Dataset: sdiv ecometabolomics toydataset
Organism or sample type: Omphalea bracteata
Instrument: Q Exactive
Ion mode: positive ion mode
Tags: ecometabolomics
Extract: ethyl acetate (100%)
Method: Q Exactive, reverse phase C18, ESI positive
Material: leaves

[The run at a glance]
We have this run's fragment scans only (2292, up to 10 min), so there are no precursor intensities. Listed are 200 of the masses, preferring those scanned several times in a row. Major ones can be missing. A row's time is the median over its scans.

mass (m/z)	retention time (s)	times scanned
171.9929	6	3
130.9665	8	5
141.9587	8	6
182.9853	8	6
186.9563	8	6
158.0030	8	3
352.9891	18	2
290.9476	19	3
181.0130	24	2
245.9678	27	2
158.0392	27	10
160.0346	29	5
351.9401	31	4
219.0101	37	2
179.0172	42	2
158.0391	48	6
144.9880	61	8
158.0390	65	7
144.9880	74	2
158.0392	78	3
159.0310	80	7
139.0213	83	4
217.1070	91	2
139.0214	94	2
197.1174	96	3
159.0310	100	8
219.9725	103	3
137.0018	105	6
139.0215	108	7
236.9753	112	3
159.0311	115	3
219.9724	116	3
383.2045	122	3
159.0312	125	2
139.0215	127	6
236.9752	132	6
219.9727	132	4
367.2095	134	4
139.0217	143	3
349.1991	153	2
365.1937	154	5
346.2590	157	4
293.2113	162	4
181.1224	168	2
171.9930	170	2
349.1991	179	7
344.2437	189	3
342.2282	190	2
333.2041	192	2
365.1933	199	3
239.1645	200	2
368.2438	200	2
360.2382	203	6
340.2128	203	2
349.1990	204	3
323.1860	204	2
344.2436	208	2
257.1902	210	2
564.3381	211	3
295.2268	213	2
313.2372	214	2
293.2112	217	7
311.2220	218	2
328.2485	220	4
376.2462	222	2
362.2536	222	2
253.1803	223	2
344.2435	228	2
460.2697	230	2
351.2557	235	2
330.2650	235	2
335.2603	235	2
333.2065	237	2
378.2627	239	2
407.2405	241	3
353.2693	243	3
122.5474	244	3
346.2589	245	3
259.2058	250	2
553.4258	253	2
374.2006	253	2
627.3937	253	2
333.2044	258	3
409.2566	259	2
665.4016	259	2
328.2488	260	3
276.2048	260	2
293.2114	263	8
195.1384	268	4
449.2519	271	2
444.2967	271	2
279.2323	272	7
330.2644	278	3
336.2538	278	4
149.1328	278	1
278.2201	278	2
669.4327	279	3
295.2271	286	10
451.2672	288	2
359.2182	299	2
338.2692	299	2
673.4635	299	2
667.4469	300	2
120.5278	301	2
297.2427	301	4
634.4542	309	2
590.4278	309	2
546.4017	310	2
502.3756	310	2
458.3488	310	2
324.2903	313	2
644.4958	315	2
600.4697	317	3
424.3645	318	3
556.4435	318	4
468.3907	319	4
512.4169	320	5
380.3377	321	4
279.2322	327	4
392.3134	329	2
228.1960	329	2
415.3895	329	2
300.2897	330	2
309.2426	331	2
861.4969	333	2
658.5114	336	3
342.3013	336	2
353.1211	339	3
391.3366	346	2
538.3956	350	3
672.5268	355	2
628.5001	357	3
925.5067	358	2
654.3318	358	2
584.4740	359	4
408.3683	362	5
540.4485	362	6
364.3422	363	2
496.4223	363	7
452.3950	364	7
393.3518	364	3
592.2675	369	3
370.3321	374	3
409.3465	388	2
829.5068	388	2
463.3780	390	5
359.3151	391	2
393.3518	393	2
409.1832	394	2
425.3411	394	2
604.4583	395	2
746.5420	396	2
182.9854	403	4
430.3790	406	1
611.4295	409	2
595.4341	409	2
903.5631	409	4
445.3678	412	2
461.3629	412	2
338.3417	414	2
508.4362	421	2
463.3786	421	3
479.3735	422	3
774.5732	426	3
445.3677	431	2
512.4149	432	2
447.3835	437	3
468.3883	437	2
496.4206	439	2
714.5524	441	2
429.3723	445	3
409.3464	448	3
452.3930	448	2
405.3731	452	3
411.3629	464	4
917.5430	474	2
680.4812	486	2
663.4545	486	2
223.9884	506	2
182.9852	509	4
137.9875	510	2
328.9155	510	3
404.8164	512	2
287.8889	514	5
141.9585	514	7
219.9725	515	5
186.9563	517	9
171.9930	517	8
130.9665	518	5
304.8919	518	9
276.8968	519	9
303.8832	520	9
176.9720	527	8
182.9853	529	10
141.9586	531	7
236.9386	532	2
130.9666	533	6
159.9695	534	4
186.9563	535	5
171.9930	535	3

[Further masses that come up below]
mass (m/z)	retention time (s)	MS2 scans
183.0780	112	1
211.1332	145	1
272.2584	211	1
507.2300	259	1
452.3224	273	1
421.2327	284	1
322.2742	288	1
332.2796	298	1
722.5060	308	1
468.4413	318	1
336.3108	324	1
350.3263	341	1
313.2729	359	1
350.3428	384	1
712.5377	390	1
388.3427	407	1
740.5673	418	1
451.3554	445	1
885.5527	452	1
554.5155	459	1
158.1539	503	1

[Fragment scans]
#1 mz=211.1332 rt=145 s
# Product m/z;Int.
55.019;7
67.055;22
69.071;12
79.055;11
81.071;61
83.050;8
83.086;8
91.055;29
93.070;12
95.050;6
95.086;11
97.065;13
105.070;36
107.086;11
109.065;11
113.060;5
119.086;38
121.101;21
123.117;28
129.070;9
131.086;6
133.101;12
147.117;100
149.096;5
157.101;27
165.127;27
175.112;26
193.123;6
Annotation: Tentatively the lipid FA 12:2;O2 (C12H20O4, [M+H-H2O]+).
Assigned peaks: 55.019 = C3H3O+; 67.055 = C5H7+; 69.071 = C5H9+; 79.055 = C6H7+; 81.071 = C6H9+; 83.050 = C5H7O+; 83.086 = C6H11+; 91.055 = C7H7+; 93.070 = C7H9+; 95.050 = C6H7O+; 95.086 = C7H11+; 97.065 = C6H9O+; 105.070 = C8H9+; 107.086 = C8H11+; 109.065 = C7H9O+; 113.060 = C6H9O2+ (C6H10O lost); 119.086 = C9H11+ (C3H8O3 lost); 121.101 = C9H13+ (C3H6O3 lost); 123.117 = C9H15+ (C3H4O3 lost); 129.070 = C10H9+; 131.086 = C10H11+; 133.101 = C10H13+ (C2H6O3 lost); 147.117 = C11H15+ (CH2O2 + H2O lost); 149.096 = C10H13O+ (C2H6O2 lost); 157.101 = C12H13+ (3 H2O lost); 165.127 = C11H17O+ (CH2O2 lost); 175.112 = C12H15O+ (2 H2O lost); 193.123 = C12H17O2+ (H2O lost)

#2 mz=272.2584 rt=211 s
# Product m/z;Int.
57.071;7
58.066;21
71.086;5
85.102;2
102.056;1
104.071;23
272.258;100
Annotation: [M+H]+ of C16H33NO2; probably 2-(Dodecyldimethylammonio)acetate, CCCCCCCCCCCC[N+](C)(C)CC(=O)[O-] or a near isomer. Likely class: Carboxylic acids and derivatives.
Assigned peaks: 57.071 = C4H9+; 58.066 = C3H8N+; 71.086 = C5H11+; 85.102 = C6H13+; 102.056 = C4H8NO2+; 104.071 = C4H10NO2+; 272.258 = precursor

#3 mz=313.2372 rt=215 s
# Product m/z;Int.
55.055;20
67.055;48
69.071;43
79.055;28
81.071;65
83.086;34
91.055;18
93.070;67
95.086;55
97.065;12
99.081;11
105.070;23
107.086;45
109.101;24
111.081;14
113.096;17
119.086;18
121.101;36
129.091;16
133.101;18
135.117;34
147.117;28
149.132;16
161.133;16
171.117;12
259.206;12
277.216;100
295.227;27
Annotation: Tentatively the lipid FA 18:1;O3 (C18H34O5, [M+H-H2O]+).
Assigned peaks: 55.055 = C4H7+; 67.055 = C5H7+; 69.071 = C5H9+; 79.055 = C6H7+; 81.071 = C6H9+; 83.086 = C6H11+; 91.055 = C7H7+; 93.070 = C7H9+; 95.086 = C7H11+; 97.065 = C6H9O+; 99.081 = C6H11O+; 105.070 = C8H9+; 107.086 = C8H11+; 109.101 = C8H13+; 111.081 = C7H11O+; 113.096 = C7H13O+; 119.086 = C9H11+; 121.101 = C9H13+; 129.091 = C7H13O2+; 133.101 = C10H13+; 135.117 = C10H15+; 147.117 = C11H15+; 161.133 = C12H17+; 171.117 = C13H15+; 259.206 = C18H27O+ (3 H2O lost); 277.216 = C18H29O2+ (2 H2O lost); 295.227 = C18H31O3+ (H2O lost)

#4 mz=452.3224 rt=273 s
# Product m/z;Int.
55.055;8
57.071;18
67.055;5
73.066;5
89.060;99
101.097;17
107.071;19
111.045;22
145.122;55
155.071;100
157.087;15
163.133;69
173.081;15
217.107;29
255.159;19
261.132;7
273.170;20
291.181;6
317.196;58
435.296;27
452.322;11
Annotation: Likely Bis[2-(2-butoxyethoxy)ethyl] hexandioate, CCCCOCCOCCOC(=O)CCCCC(=O)OCCOCCOCCCC (C22H42O8, [M+NH4]+).
Candidates for C22H42O8 [M+NH4]+, with the chance of each: Bis[2-(2-butoxyethoxy)ethyl] hexandioate, CCCCOCCOCCOC(=O)CCCCC(=O)OCCOCCOCCCC: 0.71; bis[2-(2-butoxyethoxy)ethyl] 2-propylpropanedioate, CCCCOCCOCCOC(=O)C(CCC)C(=O)OCCOCCOCCCC: 0.03; none of these: 0.26
Assigned peaks: 55.055 = C4H7+; 57.071 = C4H9+; 67.055 = C5H7+; 73.066 = C4H9O+; 89.060 = C4H9O2+; 101.097 = C6H13O+; 107.071 = C4H11O3+; 111.045 = C6H7O2+; 145.122 = C8H17O2+; 155.071 = C8H11O3+; 157.087 = C8H13O3+; 163.133 = C8H19O3+; 173.081 = C8H13O4+; 217.107 = C10H17O5+; 291.181 = C14H27O6+; 435.296 = C22H43O8+ (NH3 lost); 452.322 = precursor

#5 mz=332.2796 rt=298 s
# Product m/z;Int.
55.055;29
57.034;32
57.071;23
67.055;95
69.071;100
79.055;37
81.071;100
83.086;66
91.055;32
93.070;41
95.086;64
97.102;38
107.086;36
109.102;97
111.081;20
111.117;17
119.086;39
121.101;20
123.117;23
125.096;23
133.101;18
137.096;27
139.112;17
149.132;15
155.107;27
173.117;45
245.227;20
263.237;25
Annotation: Tentatively the lipid FA 18:1;O2 (C18H34O4, [M+NH4]+).
Assigned peaks: 55.055 = C4H7+; 57.034 = C3H5O+; 57.071 = C4H9+; 67.055 = C5H7+; 69.071 = C5H9+; 79.055 = C6H7+; 81.071 = C6H9+; 83.086 = C6H11+; 91.055 = C7H7+; 93.070 = C7H9+; 95.086 = C7H11+; 97.102 = C7H13+; 107.086 = C8H11+; 109.102 = C8H13+; 111.081 = C7H11O+; 111.117 = C8H15+; 119.086 = C9H11+; 121.101 = C9H13+; 123.117 = C9H15+; 125.096 = C8H13O+; 133.101 = C10H13+; 137.096 = C9H13O+; 139.112 = C9H15O+; 149.132 = C11H17+; 155.107 = C9H15O2+; 173.117 = C9H17O3+

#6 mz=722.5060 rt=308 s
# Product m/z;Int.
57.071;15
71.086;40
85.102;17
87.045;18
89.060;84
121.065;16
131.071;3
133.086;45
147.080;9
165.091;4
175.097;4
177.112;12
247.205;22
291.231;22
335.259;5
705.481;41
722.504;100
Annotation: [M+NH4]+ of C37H68O12; a weak lead is CCCCCCCCCc1ccc(OCCOCCOCCOCCOCCOCCOCCOCCOCCOCCOCCO)cc1 or something close to it. Likely class: Phenol ethers.
Candidates for C37H68O12 [M+NH4]+, with the chance of each: CCCCCCCCCc1ccc(OCCOCCOCCOCCOCCOCCOCCOCCOCCOCCOCCO)cc1: 0.37; CCCCCCC(C)(C)c1ccc(OCCOCCOCCOCCOCCOCCOCCOCCOCCOCCOCCO)cc1: 0.11; CCC(C)CCC(CC)c1ccc(OCCOCCOCCOCCOCCOCCOCCOCCOCCOCCOCCO)cc1: 0.06; none of these: 0.46
Assigned peaks: 57.071 = C4H9+; 71.086 = C5H11+; 85.102 = C6H13+; 87.045 = C4H7O2+; 89.060 = C4H9O2+; 121.065 = C8H9O+; 131.071 = C6H11O3+; 133.086 = C6H13O3+; 147.080 = C10H11O+; 165.091 = C10H13O2+; 175.097 = C8H15O4+; 177.112 = C8H17O4+; 335.259 = C21H35O3+; 705.481 = C37H69O12+ (NH3 lost); 722.504 = precursor

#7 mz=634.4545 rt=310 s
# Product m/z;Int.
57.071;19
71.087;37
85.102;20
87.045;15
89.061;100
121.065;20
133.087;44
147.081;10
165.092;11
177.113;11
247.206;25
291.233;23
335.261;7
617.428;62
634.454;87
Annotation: C33H60O10, seen as [M+NH4]+. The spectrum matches Nonoxynol-9, O(CCOCCOCCOCCO)CCOCCOCCOCCOCCOc1ccc(CCCCCCCCC)cc1 (MSI level 2). Compound class: Benzenoids / Phenol ethers.
Assigned peaks: 57.071 = C4H9+; 71.087 = C5H11+; 85.102 = C6H13+; 87.045 = C4H7O2+; 89.061 = C4H9O2+; 121.065 = C8H9O+; 133.087 = C6H13O3+; 147.081 = C10H11O+; 165.092 = C10H13O2+; 177.113 = C8H17O4+; 247.206 = C17H27O+; 291.233 = C19H31O2+; 335.261 = C21H35O3+; 617.428 = C33H61O10+ (NH3 lost); 634.454 = precursor

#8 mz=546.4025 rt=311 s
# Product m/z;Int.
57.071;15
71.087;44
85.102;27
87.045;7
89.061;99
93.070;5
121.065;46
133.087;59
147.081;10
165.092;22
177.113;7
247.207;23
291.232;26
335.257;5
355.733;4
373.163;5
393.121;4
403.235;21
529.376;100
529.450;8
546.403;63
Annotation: Tentatively CCCCCCCCCc1ccc(OCCOCCOCCOCCOCCOCCOCCO)cc1 (C29H52O8, [M+NH4]+). Likely class: Phenol ethers.
Candidates for C29H52O8 [M+NH4]+, with the chance of each: CCCCCCCCCc1ccc(OCCOCCOCCOCCOCCOCCOCCO)cc1: 0.56; CCCCCCC(C)(C)c1ccc(OCCOCCOCCOCCOCCOCCOCCO)cc1: 0.09; CCC(C)CCC(CC)c1ccc(OCCOCCOCCOCCOCCOCCOCCO)cc1: 0.04; none of these: 0.31
Assigned peaks: 57.071 = C4H9+; 71.087 = C5H11+; 85.102 = C6H13+; 87.045 = C4H7O2+; 93.070 = C7H9+; 121.065 = C8H9O+; 147.081 = C10H11O+; 165.092 = C10H13O2+; 247.207 = C17H27O+; 291.232 = C19H31O2+; 403.235 = C20H35O8+; 529.376 = C29H53O8+ (NH3 lost); 546.403 = precursor

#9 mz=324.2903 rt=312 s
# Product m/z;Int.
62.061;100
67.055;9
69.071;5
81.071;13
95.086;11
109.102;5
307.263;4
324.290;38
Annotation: Lipid NAE 18:2 (C20H37NO2, [M+H]+); chains and positions are not fixed.
Assigned peaks: 62.061 = C2H8NO+; 67.055 = C5H7+; 69.071 = C5H9+; 81.071 = C6H9+; 95.086 = C7H11+; 109.102 = C8H13+; 324.290 = precursor

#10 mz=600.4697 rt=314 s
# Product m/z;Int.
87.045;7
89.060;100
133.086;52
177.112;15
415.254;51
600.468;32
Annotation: [M+NH4]+ of C30H62O10; probably Polidocanol, CCCCCCCCCCCCOCCOCCOCCOCCOCCOCCOCCOCCOCCO or a near isomer. Likely class: Organooxygen compounds.
Assigned peaks: 87.045 = C4H7O2+; 89.060 = C4H9O2+; 133.086 = C6H13O3+; 177.112 = C8H17O4+; 415.254 = C18H39O10+; 600.468 = precursor

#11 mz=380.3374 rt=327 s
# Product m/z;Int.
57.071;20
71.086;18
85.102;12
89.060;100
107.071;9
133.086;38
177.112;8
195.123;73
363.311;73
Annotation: [M+NH4]+ of C20H42O5; probably 3,6,9,12-Tetraoxatetracosan-1-ol, CCCCCCCCCCCCOCCOCCOCCOCCO or a near isomer. Likely class: Organooxygen compounds.
Assigned peaks: 57.071 = C4H9+; 71.086 = C5H11+; 85.102 = C6H13+; 107.071 = C4H11O3+; 195.123 = C8H19O5+; 363.311 = C20H43O5+ (NH3 lost)

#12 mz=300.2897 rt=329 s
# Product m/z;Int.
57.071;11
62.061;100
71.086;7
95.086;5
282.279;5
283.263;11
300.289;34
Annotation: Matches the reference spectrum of Palmitoylethanolamide. Formula C18H37NO2, ion [M+H]+, structure C(CCCCCCCC)CCCCCCC(=O)NCCO. Chain, branch and double-bond positions are not determined. (Carboximidic acids and derivatives).
Assigned peaks: 57.071 = C4H9+; 62.061 = C2H8NO+; 71.086 = C5H11+; 95.086 = C7H11+; 283.263 = C18H35O2+ (NH3 lost); 300.289 = precursor

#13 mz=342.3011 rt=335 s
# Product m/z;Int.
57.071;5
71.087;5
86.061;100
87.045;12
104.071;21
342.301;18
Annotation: [M+H]+ of GABA-C16:0 (C20H39NO3); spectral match. CCCCCCCCCCCCCCCC(=O)NCCCC(=O)O Could also be N-Stearoylglycine.
Assigned peaks: 57.071 = C4H9+; 71.087 = C5H11+; 86.061 = C4H8NO+; 87.045 = C4H7O2+; 104.071 = C4H10NO2+; 342.301 = precursor

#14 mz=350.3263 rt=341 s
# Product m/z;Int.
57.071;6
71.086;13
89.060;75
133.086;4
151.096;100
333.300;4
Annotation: [M+NH4]+ of C19H40O4; a weak lead is 2-[2-(2-tridecoxyethoxy)ethoxy]ethanol, CCCCCCCCCCCCCOCCOCCOCCO or something close to it. Likely class: Organooxygen compounds.
Assigned peaks: 57.071 = C4H9+; 71.086 = C5H11+; 151.096 = C6H15O4+; 333.300 = C19H41O4+ (NH3 lost)

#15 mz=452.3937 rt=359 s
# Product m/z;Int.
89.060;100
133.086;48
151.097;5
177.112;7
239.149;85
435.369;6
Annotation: [M+NH4]+ of C24H50O6; probably CCCCCCCCCCCCCCOCCOCCOCCOCCOCCO or a near isomer. Likely class: Organooxygen compounds.
Assigned peaks: 151.097 = C6H15O4+; 435.369 = C24H51O6+ (NH3 lost)

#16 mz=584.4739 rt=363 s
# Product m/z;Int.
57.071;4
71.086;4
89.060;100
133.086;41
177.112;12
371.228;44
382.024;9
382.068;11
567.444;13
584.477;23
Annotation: [M+NH4]+ of C30H62O9; probably CCCCCCCCCCCCCCOCCOCCOCCOCCOCCOCCOCCOCCO or a near isomer. Likely class: Organooxygen compounds.
Assigned peaks: 57.071 = C4H9+; 71.086 = C5H11+; 89.060 = C4H9O2+; 133.086 = C6H13O3+; 371.228 = C16H35O9+; 584.477 = precursor

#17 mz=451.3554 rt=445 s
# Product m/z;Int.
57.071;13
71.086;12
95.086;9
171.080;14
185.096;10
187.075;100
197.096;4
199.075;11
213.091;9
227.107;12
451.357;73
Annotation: [M+H]+ of C31H46O2; a weak lead is Phylloquinone, CC(=CCC1=C(C)C(=O)c2ccccc2C1=O)CCCC(C)CCCC(C)CCCC(C)C or something close to it. Likely class: Prenol lipids.
Assigned peaks: 57.071 = C4H9+; 71.086 = C5H11+; 95.086 = C7H11+; 171.080 = C12H11O+; 185.096 = C13H13O+; 187.075 = C12H11O2+; 197.096 = C14H13O+; 199.075 = C13H11O2+; 227.107 = C15H15O2+; 451.357 = precursor

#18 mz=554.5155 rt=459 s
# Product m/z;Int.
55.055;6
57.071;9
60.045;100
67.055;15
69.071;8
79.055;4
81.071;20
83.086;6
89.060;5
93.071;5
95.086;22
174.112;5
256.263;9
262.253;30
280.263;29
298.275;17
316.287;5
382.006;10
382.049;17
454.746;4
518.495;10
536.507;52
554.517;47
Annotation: Tentatively the lipid Cer 34:1;O3 (C34H67NO4, [M+H]+).
Assigned peaks: 55.055 = C4H7+; 57.071 = C4H9+; 60.045 = C2H6NO+; 67.055 = C5H7+; 69.071 = C5H9+; 79.055 = C6H7+; 81.071 = C6H9+; 83.086 = C6H11+; 93.071 = C7H9+; 95.086 = C7H11+; 174.112 = C8H16NO3+; 256.263 = C16H34NO+; 262.253 = C18H32N+; 280.263 = C18H34NO+; 298.275 = C18H36NO2+; 316.287 = C18H38NO3+; 518.495 = C34H64NO2+ (2 H2O lost); 536.507 = C34H66NO3+ (H2O lost); 554.517 = precursor

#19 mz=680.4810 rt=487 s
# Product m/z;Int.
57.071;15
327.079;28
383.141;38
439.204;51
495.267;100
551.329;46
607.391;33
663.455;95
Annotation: Likely Tris(2,4-di-tert-butylphenyl)phosphate, CC(C)(C)c1ccc(OP(=O)(Oc2ccc(C(C)(C)C)cc2C(C)(C)C)Oc2ccc(C(C)(C)C)cc2C(C)(C)C)c(C(C)(C)C)c1 (C42H63O4P, [M+NH4]+). Likely class: Organic phosphoric acids and derivatives.
Candidates for C42H63O4P [M+NH4]+, with the chance of each: Tris(2,4-di-tert-butylphenyl)phosphate, CC(C)(C)c1ccc(OP(=O)(Oc2ccc(C(C)(C)C)cc2C(C)(C)C)Oc2ccc(C(C)(C)C)cc2C(C)(C)C)c(C(C)(C)C)c1: 0.84; none of these: 0.16
Assigned peaks: 57.071 = C4H9+; 327.079 = C18H16O4P+; 383.141 = C22H24O4P+; 439.204 = C26H32O4P+; 495.267 = C30H40O4P+; 551.329 = C34H48O4P+; 607.391 = C38H56O4P+ (C4H11N lost); 663.455 = C42H64O4P+ (NH3 lost)

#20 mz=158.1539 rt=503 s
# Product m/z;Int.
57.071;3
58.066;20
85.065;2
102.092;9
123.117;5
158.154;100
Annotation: Likely 2,2,6,6-Tetramethyl-4-piperidinol, CC1(C)CC(O)CC(C)(C)N1 (C9H19NO, [M+H]+).
Candidates for C9H19NO [M+H]+, with the chance of each: 2,2,6,6-Tetramethyl-4-piperidinol, CC1(C)CC(O)CC(C)(C)N1: 0.77; none of these: 0.23
Assigned peaks: 57.071 = C4H9+; 58.066 = C3H8N+; 85.065 = C5H9O+ (C4H11N lost); 102.092 = C5H12NO+ (C4H8 lost); 123.117 = C9H15+ (H2O + NH3 lost); 158.154 = precursor

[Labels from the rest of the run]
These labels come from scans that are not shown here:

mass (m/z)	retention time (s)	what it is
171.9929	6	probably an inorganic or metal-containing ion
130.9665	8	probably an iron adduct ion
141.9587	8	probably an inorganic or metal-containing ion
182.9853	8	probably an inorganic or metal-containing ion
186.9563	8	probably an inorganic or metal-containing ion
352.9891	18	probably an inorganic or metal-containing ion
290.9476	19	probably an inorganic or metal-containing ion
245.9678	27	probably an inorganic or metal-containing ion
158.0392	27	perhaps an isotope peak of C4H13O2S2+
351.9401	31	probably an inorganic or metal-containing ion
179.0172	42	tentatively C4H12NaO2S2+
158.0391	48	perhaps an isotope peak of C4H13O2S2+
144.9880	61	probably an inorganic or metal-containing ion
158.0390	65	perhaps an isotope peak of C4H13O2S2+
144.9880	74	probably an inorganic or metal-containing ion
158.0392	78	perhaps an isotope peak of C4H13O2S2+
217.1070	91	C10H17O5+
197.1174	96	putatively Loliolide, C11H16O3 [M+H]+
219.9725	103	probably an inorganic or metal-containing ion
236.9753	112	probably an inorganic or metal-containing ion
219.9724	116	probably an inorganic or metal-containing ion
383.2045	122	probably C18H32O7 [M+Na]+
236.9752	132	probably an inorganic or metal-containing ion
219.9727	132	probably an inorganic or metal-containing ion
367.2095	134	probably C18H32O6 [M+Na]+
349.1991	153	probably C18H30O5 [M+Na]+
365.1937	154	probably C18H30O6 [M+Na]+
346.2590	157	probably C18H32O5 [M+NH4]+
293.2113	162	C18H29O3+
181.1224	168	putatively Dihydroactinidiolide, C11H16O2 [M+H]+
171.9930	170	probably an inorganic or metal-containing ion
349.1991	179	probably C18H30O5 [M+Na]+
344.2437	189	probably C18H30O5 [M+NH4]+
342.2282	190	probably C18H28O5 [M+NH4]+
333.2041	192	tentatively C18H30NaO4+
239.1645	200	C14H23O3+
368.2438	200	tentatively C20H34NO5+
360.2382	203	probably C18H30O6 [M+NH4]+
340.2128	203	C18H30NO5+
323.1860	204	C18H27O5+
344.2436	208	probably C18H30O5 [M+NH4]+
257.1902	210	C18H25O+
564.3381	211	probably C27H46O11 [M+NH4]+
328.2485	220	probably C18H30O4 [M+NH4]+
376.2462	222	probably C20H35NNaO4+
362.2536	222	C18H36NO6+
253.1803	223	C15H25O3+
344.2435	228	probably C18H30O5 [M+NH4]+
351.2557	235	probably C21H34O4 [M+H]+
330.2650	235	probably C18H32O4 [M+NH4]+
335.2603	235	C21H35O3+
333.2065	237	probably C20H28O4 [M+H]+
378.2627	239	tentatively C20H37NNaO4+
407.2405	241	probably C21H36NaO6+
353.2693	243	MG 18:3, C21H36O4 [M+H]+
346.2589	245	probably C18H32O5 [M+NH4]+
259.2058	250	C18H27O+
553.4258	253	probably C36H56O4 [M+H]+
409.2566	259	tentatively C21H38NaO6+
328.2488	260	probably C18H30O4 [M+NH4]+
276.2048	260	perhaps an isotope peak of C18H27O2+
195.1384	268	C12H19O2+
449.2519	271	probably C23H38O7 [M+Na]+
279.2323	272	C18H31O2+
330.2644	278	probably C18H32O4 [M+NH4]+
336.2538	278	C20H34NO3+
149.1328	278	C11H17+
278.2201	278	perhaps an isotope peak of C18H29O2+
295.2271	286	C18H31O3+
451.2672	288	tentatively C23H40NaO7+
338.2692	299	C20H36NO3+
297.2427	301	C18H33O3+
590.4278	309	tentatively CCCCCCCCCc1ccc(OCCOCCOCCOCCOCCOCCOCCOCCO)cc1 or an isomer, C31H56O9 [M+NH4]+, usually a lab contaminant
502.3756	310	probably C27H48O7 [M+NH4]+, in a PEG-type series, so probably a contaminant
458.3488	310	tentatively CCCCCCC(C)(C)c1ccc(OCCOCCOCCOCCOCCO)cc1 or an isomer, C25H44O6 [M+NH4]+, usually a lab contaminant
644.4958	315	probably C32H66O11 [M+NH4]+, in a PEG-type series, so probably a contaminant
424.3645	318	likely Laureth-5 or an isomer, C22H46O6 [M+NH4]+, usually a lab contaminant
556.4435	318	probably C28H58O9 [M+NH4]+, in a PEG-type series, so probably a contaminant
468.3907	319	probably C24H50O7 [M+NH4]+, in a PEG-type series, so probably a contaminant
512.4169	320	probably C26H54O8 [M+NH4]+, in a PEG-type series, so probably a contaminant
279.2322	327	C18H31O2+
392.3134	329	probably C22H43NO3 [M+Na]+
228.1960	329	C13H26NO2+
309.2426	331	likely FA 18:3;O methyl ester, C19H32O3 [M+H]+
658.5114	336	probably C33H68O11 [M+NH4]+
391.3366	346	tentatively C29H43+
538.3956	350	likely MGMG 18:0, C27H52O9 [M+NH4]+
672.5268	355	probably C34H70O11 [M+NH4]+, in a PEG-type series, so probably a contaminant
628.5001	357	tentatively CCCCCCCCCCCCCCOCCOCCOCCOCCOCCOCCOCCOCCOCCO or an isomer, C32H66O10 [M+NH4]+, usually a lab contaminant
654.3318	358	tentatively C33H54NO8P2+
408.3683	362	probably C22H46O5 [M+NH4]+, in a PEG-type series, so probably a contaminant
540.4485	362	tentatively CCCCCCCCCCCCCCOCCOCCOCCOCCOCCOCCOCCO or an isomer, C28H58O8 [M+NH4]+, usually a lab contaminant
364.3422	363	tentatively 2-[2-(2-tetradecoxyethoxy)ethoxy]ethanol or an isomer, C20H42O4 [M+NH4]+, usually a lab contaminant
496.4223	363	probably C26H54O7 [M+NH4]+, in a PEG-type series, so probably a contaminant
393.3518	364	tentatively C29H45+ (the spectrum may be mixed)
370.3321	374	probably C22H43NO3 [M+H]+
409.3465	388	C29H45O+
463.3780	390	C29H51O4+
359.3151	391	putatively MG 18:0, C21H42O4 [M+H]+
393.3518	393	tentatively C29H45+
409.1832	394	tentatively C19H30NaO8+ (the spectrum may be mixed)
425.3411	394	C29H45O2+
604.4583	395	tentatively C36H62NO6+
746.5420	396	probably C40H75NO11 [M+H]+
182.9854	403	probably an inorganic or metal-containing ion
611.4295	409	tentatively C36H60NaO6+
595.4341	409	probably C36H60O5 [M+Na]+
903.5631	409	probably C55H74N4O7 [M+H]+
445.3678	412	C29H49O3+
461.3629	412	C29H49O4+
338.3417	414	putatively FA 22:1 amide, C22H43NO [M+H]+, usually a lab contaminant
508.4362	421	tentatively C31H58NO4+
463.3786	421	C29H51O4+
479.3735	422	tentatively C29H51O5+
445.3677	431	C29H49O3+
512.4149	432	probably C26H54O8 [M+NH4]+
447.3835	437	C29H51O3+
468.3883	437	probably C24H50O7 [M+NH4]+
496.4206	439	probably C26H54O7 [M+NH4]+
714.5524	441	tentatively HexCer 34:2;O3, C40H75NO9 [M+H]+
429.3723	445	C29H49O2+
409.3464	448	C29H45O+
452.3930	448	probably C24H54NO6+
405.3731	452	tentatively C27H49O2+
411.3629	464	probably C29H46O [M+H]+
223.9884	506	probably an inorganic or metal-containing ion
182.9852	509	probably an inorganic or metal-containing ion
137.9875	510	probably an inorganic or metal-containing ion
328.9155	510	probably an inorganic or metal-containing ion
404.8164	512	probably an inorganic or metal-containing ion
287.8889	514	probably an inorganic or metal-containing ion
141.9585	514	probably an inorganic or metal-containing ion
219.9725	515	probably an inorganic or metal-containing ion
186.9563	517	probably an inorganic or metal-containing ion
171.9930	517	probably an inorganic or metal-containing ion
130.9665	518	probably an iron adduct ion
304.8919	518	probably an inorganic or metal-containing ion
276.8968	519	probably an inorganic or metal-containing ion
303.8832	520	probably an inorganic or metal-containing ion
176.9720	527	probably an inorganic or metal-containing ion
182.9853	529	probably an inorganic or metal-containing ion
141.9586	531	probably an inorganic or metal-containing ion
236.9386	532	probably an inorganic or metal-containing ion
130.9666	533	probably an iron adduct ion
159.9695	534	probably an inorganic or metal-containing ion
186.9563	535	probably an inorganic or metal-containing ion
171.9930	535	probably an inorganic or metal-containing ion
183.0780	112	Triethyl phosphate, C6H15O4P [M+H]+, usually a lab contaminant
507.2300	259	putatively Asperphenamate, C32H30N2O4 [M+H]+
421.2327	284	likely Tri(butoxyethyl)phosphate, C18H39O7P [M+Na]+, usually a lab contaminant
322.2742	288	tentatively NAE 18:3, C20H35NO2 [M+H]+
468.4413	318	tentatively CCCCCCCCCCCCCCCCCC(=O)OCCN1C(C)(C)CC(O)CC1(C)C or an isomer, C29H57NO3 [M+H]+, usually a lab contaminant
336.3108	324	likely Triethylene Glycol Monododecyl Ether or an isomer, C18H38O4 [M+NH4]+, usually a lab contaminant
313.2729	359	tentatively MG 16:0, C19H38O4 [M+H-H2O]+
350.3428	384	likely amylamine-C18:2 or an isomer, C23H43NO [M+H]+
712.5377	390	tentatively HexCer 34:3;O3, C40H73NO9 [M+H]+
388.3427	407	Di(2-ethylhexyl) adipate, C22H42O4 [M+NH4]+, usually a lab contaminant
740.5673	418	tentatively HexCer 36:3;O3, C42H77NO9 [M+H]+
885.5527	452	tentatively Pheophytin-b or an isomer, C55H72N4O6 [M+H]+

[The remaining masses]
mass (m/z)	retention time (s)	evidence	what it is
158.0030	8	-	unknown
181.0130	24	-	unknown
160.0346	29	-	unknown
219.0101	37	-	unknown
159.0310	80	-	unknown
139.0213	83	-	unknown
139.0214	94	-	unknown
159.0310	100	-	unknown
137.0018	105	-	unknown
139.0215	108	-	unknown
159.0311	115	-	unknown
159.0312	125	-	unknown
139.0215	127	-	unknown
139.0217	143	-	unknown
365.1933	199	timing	probably [M+Na]+ of the molecule that gives 360.2382 (C18H30O6)
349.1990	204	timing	probably [M+Na]+ of the molecule that gives 344.2436 (C18H30O5)
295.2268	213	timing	probably [M+H-2H2O]+ of the molecule that gives 313.2372 (tentatively FA 18:1;O3)
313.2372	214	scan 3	tentatively FA 18:1;O3, C18H34O5 [M+H-H2O]+
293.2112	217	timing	probably [M+H-H2O]+ of the molecule that gives 328.2485 (C18H30O4)
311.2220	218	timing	probably [M+H]+ of the molecule that gives 328.2485 (C18H30O4)
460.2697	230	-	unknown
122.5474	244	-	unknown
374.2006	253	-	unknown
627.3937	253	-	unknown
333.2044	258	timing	probably [M+Na]+ of the molecule that gives 328.2488 (C18H30O4)
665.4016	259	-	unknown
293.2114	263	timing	probably [M+H-H2O]+ of the molecule that gives 328.2488 (C18H30O4)
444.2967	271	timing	probably [M+NH4]+ of the molecule that gives 449.2519 (C23H38O7)
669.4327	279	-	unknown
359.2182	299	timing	probably [M+2Na-H]+ of the molecule that gives 332.2796 (tentatively FA 18:1;O2)
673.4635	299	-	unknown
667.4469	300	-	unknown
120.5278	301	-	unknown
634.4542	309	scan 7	putatively Nonoxynol-9, C33H60O10 [M+NH4]+, usually a lab contaminant
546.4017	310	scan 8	tentatively CCCCCCCCCc1ccc(OCCOCCOCCOCCOCCOCCOCCO)cc1, C29H52O8 [M+NH4]+, usually a lab contaminant
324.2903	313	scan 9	NAE 18:2, C20H37NO2 [M+H]+
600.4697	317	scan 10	likely Polidocanol or an isomer, C30H62O10 [M+NH4]+, usually a lab contaminant
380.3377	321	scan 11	likely 3,6,9,12-Tetraoxatetracosan-1-ol or an isomer, C20H42O5 [M+NH4]+, usually a lab contaminant
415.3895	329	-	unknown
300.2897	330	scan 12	putatively Palmitoylethanolamide or an isomer, C18H37NO2 [M+H]+
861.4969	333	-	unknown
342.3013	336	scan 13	putatively GABA-C16:0 or an isomer, C20H39NO3 [M+H]+
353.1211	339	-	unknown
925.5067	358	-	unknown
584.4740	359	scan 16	likely CCCCCCCCCCCCCCOCCOCCOCCOCCOCCOCCOCCOCCO or an isomer, C30H62O9 [M+NH4]+, usually a lab contaminant
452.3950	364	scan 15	likely CCCCCCCCCCCCCCOCCOCCOCCOCCOCCO or an isomer, C24H50O6 [M+NH4]+, usually a lab contaminant
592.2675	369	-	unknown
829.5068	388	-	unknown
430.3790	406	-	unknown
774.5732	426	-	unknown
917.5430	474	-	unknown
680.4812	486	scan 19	likely Tris(2,4-di-tert-butylphenyl)phosphate, C42H63O4P [M+NH4]+, usually a lab contaminant
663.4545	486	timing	probably [M+H]+ of the molecule that gives 680.4812 (likely Tris(2,4-di-tert-butylphenyl)phosphate), usually a lab contaminant
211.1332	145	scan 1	tentatively FA 12:2;O2, C12H20O4 [M+H-H2O]+
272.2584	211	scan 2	likely 2-(Dodecyldimethylammonio)acetate or an isomer, C16H33NO2 [M+H]+, usually a lab contaminant
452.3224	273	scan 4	likely Bis[2-(2-butoxyethoxy)ethyl] hexandioate, C22H42O8 [M+NH4]+, usually a lab contaminant
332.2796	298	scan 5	tentatively FA 18:1;O2, C18H34O4 [M+NH4]+
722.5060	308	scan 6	tentatively CCCCCCCCCc1ccc(OCCOCCOCCOCCOCCOCCOCCOCCOCCOCCOCCO)cc1 or an isomer, C37H68O12 [M+NH4]+, usually a lab contaminant
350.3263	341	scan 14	tentatively 2-[2-(2-tridecoxyethoxy)ethoxy]ethanol or an isomer, C19H40O4 [M+NH4]+, usually a lab contaminant
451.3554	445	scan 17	tentatively Phylloquinone or an isomer, C31H46O2 [M+H]+
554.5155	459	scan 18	tentatively Cer 34:1;O3, C34H67NO4 [M+H]+
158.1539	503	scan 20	likely 2,2,6,6-Tetramethyl-4-piperidinol, C9H19NO [M+H]+, usually a lab contaminant

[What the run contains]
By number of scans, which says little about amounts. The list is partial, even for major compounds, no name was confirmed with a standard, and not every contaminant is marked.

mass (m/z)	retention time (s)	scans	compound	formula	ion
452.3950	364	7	likely CCCCCCCCCCCCCCOCCOCCOCCOCCOCCO or an isomer, usually a lab contaminant	C24H50O6	[M+NH4]+
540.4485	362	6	tentatively CCCCCCCCCCCCCCOCCOCCOCCOCCOCCOCCOCCO or an isomer, usually a lab contaminant	C28H58O8	[M+NH4]+
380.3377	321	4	likely 3,6,9,12-Tetraoxatetracosan-1-ol or an isomer, usually a lab contaminant	C20H42O5	[M+NH4]+
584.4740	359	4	likely CCCCCCCCCCCCCCOCCOCCOCCOCCOCCOCCOCCOCCO or an isomer, usually a lab contaminant	C30H62O9	[M+NH4]+
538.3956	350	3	likely MGMG 18:0	C27H52O9	[M+NH4]+
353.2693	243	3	MG 18:3	C21H36O4	[M+H]+
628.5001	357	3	tentatively CCCCCCCCCCCCCCOCCOCCOCCOCCOCCOCCOCCOCCOCCO or an isomer, usually a lab contaminant	C32H66O10	[M+NH4]+
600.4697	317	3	likely Polidocanol or an isomer, usually a lab contaminant	C30H62O10	[M+NH4]+
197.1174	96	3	putatively Loliolide	C11H16O3	[M+H]+
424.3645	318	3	likely Laureth-5 or an isomer, usually a lab contaminant	C22H46O6	[M+NH4]+
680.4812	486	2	likely Tris(2,4-di-tert-butylphenyl)phosphate, usually a lab contaminant	C42H63O4P	[M+NH4]+
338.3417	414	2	putatively FA 22:1 amide, usually a lab contaminant	C22H43NO	[M+H]+
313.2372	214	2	tentatively FA 18:1;O3	C18H34O5	[M+H-H2O]+
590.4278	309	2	tentatively CCCCCCCCCc1ccc(OCCOCCOCCOCCOCCOCCOCCOCCO)cc1 or an isomer, usually a lab contaminant	C31H56O9	[M+NH4]+
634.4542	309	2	putatively Nonoxynol-9, usually a lab contaminant	C33H60O10	[M+NH4]+
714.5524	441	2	tentatively HexCer 34:2;O3	C40H75NO9	[M+H]+
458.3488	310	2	tentatively CCCCCCC(C)(C)c1ccc(OCCOCCOCCOCCOCCO)cc1 or an isomer, usually a lab contaminant	C25H44O6	[M+NH4]+
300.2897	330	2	putatively Palmitoylethanolamide or an isomer	C18H37NO2	[M+H]+
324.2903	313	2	NAE 18:2	C20H37NO2	[M+H]+
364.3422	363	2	tentatively 2-[2-(2-tetradecoxyethoxy)ethoxy]ethanol or an isomer, usually a lab contaminant	C20H42O4	[M+NH4]+
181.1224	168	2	putatively Dihydroactinidiolide	C11H16O2	[M+H]+
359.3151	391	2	putatively MG 18:0	C21H42O4	[M+H]+
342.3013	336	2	putatively GABA-C16:0 or an isomer	C20H39NO3	[M+H]+
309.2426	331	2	likely FA 18:3;O methyl ester	C19H32O3	[M+H]+
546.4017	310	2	tentatively CCCCCCCCCc1ccc(OCCOCCOCCOCCOCCOCCOCCO)cc1, usually a lab contaminant	C29H52O8	[M+NH4]+
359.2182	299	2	tentatively FA 18:1;O2	C18H34O4	probably [M+2Na-H]+
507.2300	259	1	putatively Asperphenamate	C32H30N2O4	[M+H]+
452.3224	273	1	likely Bis[2-(2-butoxyethoxy)ethyl] hexandioate, usually a lab contaminant	C22H42O8	[M+NH4]+
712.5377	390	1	tentatively HexCer 34:3;O3	C40H73NO9	[M+H]+
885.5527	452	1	tentatively Pheophytin-b or an isomer	C55H72N4O6	[M+H]+
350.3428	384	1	likely amylamine-C18:2 or an isomer	C23H43NO	[M+H]+
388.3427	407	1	Di(2-ethylhexyl) adipate, usually a lab contaminant	C22H42O4	[M+NH4]+
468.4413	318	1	tentatively CCCCCCCCCCCCCCCCCC(=O)OCCN1C(C)(C)CC(O)CC1(C)C or an isomer, usually a lab contaminant	C29H57NO3	[M+H]+
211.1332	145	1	tentatively FA 12:2;O2	C12H20O4	[M+H-H2O]+
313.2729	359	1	tentatively MG 16:0	C19H38O4	[M+H-H2O]+
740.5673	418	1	tentatively HexCer 36:3;O3	C42H77NO9	[M+H]+
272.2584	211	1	likely 2-(Dodecyldimethylammonio)acetate or an isomer, usually a lab contaminant	C16H33NO2	[M+H]+
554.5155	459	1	tentatively Cer 34:1;O3	C34H67NO4	[M+H]+
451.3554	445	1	tentatively Phylloquinone or an isomer	C31H46O2	[M+H]+
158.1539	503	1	likely 2,2,6,6-Tetramethyl-4-piperidinol, usually a lab contaminant	C9H19NO	[M+H]+
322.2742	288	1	tentatively NAE 18:3	C20H35NO2	[M+H]+
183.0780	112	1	Triethyl phosphate, usually a lab contaminant	C6H15O4P	[M+H]+
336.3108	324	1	likely Triethylene Glycol Monododecyl Ether or an isomer, usually a lab contaminant	C18H38O4	[M+NH4]+
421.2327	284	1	likely Tri(butoxyethyl)phosphate, usually a lab contaminant	C18H39O7P	[M+Na]+
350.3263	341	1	tentatively 2-[2-(2-tridecoxyethoxy)ethoxy]ethanol or an isomer, usually a lab contaminant	C19H40O4	[M+NH4]+
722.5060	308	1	tentatively CCCCCCCCCc1ccc(OCCOCCOCCOCCOCCOCCOCCOCCOCCOCCOCCO)cc1 or an isomer, usually a lab contaminant	C37H68O12	[M+NH4]+